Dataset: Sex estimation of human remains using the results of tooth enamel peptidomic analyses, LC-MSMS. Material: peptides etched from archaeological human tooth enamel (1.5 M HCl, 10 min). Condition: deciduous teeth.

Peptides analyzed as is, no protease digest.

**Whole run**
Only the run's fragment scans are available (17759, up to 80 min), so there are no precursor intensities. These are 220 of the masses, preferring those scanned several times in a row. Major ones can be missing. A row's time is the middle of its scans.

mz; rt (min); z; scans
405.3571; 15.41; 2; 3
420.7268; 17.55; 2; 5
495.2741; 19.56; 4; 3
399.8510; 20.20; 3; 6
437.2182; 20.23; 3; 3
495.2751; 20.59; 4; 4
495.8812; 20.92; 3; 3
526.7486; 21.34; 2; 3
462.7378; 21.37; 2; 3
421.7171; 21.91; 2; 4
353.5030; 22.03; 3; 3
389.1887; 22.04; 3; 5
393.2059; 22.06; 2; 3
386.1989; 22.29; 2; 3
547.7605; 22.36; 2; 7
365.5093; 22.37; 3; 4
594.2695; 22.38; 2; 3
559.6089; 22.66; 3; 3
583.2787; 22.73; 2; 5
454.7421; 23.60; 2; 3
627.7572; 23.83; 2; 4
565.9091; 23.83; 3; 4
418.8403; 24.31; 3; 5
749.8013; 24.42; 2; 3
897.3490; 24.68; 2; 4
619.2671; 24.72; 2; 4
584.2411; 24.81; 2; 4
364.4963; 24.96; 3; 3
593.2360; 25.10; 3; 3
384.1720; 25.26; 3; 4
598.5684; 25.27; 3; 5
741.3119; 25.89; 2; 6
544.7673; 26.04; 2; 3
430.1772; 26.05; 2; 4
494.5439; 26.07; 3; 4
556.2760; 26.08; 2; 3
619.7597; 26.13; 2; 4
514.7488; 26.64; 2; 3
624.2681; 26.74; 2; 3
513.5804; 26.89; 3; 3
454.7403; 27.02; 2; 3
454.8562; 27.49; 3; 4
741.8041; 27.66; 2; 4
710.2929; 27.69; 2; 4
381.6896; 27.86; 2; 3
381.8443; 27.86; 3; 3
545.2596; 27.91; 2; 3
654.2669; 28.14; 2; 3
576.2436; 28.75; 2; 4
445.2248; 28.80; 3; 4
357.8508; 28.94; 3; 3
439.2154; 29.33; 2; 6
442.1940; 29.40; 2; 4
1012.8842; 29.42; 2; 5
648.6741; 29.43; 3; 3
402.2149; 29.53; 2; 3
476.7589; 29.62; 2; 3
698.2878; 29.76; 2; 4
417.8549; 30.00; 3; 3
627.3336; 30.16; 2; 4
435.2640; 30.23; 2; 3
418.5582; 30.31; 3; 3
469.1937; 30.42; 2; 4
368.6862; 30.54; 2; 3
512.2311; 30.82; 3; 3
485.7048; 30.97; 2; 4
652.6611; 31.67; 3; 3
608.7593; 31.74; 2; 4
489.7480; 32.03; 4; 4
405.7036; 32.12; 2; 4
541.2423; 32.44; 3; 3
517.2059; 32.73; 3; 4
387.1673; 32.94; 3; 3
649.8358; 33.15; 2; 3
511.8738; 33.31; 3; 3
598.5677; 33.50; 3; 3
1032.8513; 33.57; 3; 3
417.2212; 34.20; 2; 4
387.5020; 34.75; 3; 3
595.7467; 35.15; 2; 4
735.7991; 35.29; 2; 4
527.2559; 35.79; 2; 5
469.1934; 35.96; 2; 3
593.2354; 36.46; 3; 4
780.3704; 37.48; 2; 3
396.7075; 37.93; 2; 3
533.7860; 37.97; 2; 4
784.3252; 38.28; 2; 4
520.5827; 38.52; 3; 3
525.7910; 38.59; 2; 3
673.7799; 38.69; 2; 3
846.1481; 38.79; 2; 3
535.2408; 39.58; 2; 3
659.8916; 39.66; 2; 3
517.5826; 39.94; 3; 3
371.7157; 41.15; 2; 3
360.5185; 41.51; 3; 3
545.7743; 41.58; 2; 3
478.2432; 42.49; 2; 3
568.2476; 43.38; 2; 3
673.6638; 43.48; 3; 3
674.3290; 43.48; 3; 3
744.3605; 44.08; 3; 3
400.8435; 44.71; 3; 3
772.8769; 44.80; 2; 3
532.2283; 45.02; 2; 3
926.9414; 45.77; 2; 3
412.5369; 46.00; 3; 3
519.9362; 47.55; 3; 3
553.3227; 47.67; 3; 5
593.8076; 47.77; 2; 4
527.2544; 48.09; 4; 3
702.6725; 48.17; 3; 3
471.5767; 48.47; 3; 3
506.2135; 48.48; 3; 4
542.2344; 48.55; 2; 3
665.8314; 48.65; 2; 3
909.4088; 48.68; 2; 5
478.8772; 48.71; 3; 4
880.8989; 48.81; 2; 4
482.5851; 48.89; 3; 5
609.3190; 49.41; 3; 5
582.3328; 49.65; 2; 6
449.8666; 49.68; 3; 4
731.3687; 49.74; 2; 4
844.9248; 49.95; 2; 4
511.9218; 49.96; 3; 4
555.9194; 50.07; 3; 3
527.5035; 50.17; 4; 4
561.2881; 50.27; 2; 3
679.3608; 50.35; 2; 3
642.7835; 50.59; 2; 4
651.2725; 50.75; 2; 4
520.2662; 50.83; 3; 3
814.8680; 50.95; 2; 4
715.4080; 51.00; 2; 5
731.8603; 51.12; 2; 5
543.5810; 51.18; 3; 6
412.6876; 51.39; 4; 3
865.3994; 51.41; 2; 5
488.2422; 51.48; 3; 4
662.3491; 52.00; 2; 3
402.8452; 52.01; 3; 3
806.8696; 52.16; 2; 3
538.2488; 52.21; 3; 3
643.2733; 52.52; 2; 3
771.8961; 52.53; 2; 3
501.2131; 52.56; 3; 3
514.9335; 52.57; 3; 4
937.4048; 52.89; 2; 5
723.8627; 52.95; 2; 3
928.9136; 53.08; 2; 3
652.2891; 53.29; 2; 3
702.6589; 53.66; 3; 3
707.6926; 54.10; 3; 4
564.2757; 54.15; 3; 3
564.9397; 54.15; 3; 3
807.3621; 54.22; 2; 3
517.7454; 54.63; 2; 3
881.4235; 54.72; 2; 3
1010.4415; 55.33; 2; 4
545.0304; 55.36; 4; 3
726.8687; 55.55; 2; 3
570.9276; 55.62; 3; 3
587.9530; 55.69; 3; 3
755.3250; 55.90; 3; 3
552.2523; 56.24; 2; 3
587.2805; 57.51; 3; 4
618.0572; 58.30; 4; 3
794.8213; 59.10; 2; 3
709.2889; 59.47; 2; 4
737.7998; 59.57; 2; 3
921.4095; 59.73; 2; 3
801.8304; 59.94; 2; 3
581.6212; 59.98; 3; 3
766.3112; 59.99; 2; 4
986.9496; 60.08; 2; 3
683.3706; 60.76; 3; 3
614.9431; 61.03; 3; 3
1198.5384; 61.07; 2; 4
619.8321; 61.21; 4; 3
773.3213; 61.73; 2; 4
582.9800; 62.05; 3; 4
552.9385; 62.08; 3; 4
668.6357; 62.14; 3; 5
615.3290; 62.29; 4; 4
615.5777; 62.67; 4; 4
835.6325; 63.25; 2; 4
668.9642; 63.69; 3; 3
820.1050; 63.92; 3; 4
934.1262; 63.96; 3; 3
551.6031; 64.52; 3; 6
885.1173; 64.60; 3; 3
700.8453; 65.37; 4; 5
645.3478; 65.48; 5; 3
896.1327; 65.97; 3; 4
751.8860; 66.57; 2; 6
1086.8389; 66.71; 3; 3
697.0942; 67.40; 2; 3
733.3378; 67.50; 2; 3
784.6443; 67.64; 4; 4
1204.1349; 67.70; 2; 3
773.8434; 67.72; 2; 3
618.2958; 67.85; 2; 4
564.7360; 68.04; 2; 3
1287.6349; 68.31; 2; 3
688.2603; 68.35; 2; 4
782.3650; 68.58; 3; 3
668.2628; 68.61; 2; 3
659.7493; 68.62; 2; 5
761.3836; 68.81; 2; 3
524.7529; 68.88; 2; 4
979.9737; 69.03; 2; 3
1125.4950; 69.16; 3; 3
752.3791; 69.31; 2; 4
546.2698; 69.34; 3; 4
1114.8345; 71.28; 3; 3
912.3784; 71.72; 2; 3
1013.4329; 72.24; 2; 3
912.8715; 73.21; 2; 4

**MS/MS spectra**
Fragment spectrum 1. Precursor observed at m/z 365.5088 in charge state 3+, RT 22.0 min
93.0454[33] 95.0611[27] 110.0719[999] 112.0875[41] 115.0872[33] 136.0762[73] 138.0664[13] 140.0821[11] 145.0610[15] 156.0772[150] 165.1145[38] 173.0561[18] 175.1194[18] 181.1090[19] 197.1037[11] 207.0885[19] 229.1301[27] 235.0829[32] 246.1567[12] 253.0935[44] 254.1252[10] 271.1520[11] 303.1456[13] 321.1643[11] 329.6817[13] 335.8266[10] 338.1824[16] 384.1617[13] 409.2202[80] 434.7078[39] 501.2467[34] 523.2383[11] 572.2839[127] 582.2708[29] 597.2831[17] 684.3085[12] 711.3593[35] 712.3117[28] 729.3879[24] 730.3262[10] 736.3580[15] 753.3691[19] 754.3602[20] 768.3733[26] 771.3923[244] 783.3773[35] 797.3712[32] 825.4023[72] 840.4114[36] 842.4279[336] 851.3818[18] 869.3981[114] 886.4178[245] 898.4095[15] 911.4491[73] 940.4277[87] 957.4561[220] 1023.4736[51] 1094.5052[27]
Proposed peptide: HDGGRYYRA [99%]
Peak annotations: imm. H (110.0719) | y7 (842.4279) | y8 (957.4561) | y4 (572.2839) | y8-NH3 (940.4277) | y3 (409.2202) | imm. Y (136.0762) | y7-NH3 (825.4023) | b2 (253.0935) | imm. R-NH3 (112.0875) | y5-NH3 (711.3593) | b2-H2O (235.0829) | y2-NH3 (229.1301) | y6-NH3 (768.3733) | internal DG (173.0561) | internal DG-CO (145.0610) | y2 (246.1567) | b5 (523.2383) | internal GGR (271.1520)

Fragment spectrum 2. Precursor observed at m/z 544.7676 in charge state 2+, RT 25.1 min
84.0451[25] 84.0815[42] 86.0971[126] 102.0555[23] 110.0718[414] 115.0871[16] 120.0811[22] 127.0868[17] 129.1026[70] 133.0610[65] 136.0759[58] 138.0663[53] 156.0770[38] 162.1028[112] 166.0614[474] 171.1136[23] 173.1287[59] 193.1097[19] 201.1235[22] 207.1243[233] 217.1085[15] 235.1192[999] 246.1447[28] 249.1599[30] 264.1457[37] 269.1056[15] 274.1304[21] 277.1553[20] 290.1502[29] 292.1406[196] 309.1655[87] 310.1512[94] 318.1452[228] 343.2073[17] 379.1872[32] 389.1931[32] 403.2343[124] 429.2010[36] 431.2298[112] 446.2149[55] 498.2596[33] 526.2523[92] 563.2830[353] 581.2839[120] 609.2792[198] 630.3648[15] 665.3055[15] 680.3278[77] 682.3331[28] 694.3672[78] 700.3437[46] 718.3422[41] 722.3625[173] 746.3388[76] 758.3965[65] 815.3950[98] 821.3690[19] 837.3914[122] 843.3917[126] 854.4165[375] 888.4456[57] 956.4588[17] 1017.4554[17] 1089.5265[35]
Proposed peptide: PHPGHPGYIN [99%]
Peak annotations: b2 (235.1192) | imm. H (110.0718) | y8 (854.4165) | y5 (563.2830) | a2 (207.1243) | internal PGY (318.1452) | internal PGHPGY (609.2792) | internal HPG (292.1406) | imm. L/I (86.0971) | b8 (843.3917) | y8-NH3 (837.3914) | internal PGYI (431.2298) | a8 (815.3950) | b5 (526.2523) | b7 (680.3278) | y1 (133.0610) | imm. Y (136.0759) | internal PGHPG (446.2149) | y6 (700.3437) | internal HPGH (429.2010) | a5 (498.2596) | y7++ (379.1872) | b4 (389.1931) | internal YI-CO (249.1599) | y2 (246.1447) | internal YI (277.1553) | b2-H2O (217.1085)

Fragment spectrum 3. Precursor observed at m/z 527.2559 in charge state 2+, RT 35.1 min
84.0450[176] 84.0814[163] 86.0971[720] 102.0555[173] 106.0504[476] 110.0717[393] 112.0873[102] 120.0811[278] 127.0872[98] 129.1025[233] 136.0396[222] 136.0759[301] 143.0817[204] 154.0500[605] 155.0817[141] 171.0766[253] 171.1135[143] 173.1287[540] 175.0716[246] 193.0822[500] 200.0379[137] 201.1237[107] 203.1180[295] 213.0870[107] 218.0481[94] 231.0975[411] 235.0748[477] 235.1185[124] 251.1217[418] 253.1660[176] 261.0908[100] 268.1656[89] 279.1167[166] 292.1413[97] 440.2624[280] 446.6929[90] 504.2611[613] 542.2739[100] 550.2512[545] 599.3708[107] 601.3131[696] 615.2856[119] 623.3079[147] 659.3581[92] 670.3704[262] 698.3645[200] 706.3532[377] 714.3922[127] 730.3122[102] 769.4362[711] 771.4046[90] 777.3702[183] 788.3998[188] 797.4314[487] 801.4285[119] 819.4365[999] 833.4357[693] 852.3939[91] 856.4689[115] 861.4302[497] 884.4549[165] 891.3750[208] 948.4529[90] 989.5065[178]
Proposed peptide: SM[+15.9949]IRPPYSS [99%]
Peak annotations: y7 (819.4365) | imm. L/I (86.0971) | b5 (601.3131) | a7 (833.4357) | b4 (504.2611) | y5 (550.2512) | y2 (193.0822) | b7 (861.4302) | b7-CH4SO (797.4314) | b2 (235.0748) | y1 (106.0504) | y6 (706.3532) | imm. Y (136.0759) | b4-CH4SO (440.2624) | a6 (670.3704) | b2-CH4SO (171.0766) | y2-H2O (175.0716) | b6 (698.3645) | y7-H2O (801.4285) | imm. R-NH3 (112.0873) | b8 (948.4529)

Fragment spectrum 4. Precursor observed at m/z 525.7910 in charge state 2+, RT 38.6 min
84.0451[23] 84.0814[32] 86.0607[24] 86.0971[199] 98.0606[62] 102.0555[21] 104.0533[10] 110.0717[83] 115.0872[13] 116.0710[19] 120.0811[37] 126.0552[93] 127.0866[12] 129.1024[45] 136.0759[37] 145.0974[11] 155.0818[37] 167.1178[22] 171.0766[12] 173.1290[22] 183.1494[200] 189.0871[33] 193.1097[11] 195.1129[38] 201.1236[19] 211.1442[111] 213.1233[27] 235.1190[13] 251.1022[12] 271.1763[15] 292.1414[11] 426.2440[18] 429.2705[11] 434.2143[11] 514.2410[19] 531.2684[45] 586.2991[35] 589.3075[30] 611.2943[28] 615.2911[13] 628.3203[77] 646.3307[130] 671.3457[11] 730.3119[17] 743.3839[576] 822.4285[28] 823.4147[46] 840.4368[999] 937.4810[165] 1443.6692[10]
Proposed peptide: LPPPGYGRPP [99%]
Peak annotations: y8 (840.4368) | y7 (743.3839) | a2 (183.1494) | imm. L/I (86.0971) | y9 (937.4810) | y6 (646.3307) | b2 (211.1442) | internal PPGYGR (628.3203) | y1-H2O (98.0606) | y8-NH3 (823.4147) | internal PGYGR (531.2684) | y2-H2O (195.1129) | imm. Y (136.0759) | internal PG (155.0818) | y5 (589.3075) | y2 (213.1233) | y1 (116.0710) | y4 (426.2440) | internal PG-CO (127.0866) | internal GYGR (434.2143)

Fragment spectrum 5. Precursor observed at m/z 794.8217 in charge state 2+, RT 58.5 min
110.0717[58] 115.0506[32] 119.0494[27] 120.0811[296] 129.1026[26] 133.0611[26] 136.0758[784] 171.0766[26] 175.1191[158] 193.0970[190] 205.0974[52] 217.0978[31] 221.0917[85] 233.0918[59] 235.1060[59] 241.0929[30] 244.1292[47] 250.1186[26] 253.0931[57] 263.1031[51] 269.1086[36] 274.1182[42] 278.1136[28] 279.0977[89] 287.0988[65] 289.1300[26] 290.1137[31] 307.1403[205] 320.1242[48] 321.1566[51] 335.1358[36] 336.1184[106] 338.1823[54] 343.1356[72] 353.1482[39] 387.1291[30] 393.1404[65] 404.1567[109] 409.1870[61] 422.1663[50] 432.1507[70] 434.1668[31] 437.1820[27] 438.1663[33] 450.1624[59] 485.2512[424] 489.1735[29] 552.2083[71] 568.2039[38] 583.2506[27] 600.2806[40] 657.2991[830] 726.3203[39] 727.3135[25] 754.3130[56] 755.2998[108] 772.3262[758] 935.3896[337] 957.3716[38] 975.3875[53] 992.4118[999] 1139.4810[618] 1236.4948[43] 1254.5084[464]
Proposed peptide: GGGYDFGYDGDFYR [99%]
Peak annotations: y8 (992.4118) | y5 (657.2991) | imm. Y (136.0758) | y6 (772.3262) | y9 (1139.4810) | y10 (1254.5084) | y3 (485.2512) | y7 (935.3896) | imm. F (120.0811) | a4 (307.1403) | internal GY-CO (193.0970) | y1 (175.1191) | y6-NH3 (755.2998) | internal GYD (336.1184) | internal YD (279.0977) | internal GY (221.0917) | b5-H2O (432.1507) | internal GGYD (393.1404) | b5 (450.1624) | internal DF-CO (235.1060) | y6-H2O (754.3130) | y2 (338.1823) | y8-NH3 (975.3875) | internal FG (205.0974) | internal DF (263.1031) | y2-NH3 (321.1566) | a5 (422.1663) | internal DFG (320.1242) | y10-H2O (1236.4948) | y4 (600.2806) | b4 (335.1358) | b2 (115.0506) | internal GGY (278.1136) | y4-NH3 (583.2506)

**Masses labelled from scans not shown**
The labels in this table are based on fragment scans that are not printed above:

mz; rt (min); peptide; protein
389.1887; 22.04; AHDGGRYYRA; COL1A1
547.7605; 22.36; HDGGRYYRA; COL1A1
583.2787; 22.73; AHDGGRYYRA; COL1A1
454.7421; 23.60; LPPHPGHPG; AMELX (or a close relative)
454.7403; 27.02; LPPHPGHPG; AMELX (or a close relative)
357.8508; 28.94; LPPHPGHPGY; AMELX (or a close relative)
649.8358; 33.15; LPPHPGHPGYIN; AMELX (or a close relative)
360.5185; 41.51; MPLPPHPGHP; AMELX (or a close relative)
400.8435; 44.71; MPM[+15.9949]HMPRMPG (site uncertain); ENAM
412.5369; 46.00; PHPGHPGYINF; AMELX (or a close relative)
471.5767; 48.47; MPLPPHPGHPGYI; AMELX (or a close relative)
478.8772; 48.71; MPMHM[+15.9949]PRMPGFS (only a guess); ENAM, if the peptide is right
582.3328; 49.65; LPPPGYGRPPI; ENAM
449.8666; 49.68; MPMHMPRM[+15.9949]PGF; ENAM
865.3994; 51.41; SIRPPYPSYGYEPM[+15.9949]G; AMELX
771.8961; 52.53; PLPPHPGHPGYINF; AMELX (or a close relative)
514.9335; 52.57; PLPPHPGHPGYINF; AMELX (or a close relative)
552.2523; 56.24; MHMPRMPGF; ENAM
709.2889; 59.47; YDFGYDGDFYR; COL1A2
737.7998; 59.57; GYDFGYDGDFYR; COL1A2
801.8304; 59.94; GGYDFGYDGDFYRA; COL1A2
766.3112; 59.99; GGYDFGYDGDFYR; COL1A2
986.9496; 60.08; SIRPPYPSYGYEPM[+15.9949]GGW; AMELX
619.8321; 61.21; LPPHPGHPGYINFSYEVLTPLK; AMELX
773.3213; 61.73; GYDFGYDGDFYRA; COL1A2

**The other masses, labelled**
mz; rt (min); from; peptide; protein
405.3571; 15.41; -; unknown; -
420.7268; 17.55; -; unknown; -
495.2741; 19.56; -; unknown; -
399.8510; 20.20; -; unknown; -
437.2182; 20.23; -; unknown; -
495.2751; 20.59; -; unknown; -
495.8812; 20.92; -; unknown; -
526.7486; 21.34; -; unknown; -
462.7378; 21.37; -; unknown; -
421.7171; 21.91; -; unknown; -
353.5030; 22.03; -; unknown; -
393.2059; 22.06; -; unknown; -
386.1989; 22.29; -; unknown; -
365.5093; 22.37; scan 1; HDGGRYYRA; COL1A1
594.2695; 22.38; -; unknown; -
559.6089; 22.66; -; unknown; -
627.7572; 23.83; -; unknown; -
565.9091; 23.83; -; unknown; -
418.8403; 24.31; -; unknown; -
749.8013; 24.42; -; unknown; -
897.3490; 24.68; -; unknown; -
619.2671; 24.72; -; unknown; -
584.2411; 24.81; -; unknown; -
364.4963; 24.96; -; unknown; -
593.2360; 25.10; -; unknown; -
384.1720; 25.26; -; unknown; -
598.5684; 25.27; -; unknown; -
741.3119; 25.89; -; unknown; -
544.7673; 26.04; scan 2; PHPGHPGYIN; AMELX (or a close relative)
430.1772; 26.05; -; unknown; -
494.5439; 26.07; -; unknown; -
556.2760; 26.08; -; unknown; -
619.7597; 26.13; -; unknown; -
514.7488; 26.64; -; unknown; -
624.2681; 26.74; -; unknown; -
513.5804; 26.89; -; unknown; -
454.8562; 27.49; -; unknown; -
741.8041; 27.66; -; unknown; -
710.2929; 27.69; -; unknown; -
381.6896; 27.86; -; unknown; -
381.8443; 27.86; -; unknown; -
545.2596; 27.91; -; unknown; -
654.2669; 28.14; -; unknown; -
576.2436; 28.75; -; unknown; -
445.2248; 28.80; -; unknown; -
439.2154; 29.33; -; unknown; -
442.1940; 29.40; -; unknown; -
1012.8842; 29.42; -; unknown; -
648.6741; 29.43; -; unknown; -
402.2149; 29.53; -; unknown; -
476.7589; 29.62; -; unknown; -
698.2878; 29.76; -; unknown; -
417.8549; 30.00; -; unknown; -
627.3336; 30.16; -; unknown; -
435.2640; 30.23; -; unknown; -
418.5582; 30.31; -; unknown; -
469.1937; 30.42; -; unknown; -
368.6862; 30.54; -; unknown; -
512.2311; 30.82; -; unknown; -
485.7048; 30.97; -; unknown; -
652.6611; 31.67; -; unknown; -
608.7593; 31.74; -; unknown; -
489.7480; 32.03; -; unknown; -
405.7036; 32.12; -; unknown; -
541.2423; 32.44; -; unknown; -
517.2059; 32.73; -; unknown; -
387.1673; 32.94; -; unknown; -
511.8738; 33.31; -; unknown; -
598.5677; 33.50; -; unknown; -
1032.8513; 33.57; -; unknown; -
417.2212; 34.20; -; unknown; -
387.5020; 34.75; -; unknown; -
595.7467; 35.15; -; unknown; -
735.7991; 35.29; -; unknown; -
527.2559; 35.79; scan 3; SM[+15.9949]IRPPYSS; AMELY
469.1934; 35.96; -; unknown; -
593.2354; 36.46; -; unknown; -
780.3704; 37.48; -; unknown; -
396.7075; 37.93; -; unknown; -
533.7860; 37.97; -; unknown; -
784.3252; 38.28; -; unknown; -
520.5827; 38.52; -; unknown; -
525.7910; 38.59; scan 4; LPPPGYGRPP; ENAM
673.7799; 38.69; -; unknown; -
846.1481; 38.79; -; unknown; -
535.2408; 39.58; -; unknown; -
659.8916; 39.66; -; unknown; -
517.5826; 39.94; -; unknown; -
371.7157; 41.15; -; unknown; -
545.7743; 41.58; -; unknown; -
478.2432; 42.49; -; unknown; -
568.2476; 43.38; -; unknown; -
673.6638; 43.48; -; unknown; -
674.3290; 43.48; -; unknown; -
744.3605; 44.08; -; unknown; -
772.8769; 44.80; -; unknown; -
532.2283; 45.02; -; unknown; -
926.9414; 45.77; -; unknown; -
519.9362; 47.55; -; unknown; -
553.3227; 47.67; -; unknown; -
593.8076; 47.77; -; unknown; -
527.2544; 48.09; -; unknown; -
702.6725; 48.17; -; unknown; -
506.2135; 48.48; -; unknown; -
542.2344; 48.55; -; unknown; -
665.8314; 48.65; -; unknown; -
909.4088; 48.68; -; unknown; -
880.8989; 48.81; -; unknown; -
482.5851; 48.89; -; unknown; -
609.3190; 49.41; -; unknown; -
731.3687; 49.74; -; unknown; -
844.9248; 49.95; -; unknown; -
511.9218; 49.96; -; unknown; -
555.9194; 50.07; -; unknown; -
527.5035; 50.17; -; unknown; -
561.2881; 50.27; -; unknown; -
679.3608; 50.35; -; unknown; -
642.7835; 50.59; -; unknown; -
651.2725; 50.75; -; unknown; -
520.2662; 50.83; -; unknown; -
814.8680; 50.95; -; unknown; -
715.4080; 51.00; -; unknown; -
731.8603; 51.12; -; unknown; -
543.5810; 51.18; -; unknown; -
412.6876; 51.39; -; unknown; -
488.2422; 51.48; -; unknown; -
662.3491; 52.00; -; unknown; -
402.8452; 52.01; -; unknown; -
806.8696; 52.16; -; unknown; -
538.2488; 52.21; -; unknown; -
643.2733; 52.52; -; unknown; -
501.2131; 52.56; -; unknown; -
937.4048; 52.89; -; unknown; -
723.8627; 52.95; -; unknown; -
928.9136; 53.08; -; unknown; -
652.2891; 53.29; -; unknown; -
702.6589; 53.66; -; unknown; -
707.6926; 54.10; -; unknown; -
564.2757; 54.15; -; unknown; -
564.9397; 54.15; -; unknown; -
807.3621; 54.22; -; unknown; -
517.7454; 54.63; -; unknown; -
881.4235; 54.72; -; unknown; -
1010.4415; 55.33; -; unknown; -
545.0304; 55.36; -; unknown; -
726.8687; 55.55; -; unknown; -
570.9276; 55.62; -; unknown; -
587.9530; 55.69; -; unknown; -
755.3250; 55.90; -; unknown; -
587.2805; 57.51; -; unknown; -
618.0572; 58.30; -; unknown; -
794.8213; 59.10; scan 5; GGGYDFGYDGDFYR; COL1A2
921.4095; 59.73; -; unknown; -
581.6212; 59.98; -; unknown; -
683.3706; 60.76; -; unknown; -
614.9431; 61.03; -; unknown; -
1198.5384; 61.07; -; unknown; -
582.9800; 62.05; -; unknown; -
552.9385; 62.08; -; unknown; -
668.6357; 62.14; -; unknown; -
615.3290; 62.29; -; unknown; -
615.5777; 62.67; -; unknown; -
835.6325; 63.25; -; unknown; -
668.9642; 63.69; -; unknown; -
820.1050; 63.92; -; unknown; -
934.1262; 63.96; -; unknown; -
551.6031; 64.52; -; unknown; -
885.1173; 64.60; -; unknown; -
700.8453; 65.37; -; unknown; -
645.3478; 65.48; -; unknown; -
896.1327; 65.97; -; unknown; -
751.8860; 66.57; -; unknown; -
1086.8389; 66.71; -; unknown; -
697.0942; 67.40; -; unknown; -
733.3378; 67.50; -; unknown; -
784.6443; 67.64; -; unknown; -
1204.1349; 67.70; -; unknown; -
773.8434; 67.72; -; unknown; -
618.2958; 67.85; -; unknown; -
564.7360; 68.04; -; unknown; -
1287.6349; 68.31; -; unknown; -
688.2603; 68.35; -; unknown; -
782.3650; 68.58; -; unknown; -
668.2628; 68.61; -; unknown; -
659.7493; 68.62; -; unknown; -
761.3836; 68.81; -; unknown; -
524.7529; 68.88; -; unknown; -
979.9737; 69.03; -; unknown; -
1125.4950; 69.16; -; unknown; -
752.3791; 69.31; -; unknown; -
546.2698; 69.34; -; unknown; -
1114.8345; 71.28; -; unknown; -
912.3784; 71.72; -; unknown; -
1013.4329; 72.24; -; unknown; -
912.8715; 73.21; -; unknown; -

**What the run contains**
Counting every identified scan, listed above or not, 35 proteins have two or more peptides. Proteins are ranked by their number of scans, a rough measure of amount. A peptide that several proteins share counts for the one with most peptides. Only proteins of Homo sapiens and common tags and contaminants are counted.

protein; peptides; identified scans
Amelogenin, X isoform (AMELX, Q99217); 127; 439
Enamelin (ENAM, Q9NRM1); 120; 272
Ameloblastin (AMBN, Q9NP70); 155; 240
Collagen alpha-1(I) chain (COL1A1, P02452); 80; 137
Collagen alpha-2(I) chain (COL1A2, P08123); 63; 117
Alpha-2-HS-glycoprotein (AHSG, P02765); 37; 63
Albumin (ALB, P02768); 31; 48
Amelogenin, Y isoform (AMELY, Q99218); 19; 38
Alpha-1-antitrypsin (SERPINA1, P01009); 12; 22
Dentin sialophosphoprotein (DSPP, Q9NZW4); 13; 18
Keratin, type I cytoskeletal 10 (KRT10, P13645), a common contaminant; 14; 17
Immunoglobulin gamma-1 heavy chain (P0DOX5); 9; 17
Testican-1 (SPOCK1, Q08629); 9; 15
SPARC (SPARC, P09486); 11; 12
Keratin, type II cytoskeletal 1 (KRT1, P04264), a common contaminant; 10; 12
Beta-2-microglobulin (B2M, P61769); 7; 11
Matrix metalloproteinase-20 (MMP20, O60882); 10; 10
Collagen alpha-1(XVII) chain (COL17A1, Q9UMD9); 8; 10
Biglycan (BGN, P21810); 7; 9
Clusterin (CLU, P10909); 7; 7
Immunoglobulin lambda constant 2 (IGLC2, P0DOY2) (or a close relative); 4; 6
Kallikrein-4 (KLK4, Q9Y5K2); 4; 6
Dentin matrix acidic phosphoprotein 1 (DMP1, Q13316); 3; 5
Antithrombin-III (SERPINC1, P01008); 3; 4
Keratin, type I cytoskeletal 9 (KRT9, P35527), a common contaminant; 3; 4
Vitronectin (VTN, P04004); 3; 4
Prothrombin (F2, P00734); 3; 3
Keratin, type II cytoskeletal 6B (KRT6B, P04259) (or a close relative), a common contaminant; 3; 3
Calreticulin (CALR, P27797); 2; 2
Immunoglobulin heavy variable 1-24 (IGHV1-24, A0A0C4DH33) (or a close relative); 2; 2
Odontogenic ameloblast-associated protein (ODAM, A1E959); 2; 2
Transthyretin (TTR, P02766); 2; 2
Pigment epithelium-derived factor (SERPINF1, P36955); 2; 2
Basement membrane-specific heparan sulfate proteoglycan core protein (HSPG2, P98160); 2; 2
Pleiotrophin (PTN, P21246); 2; 2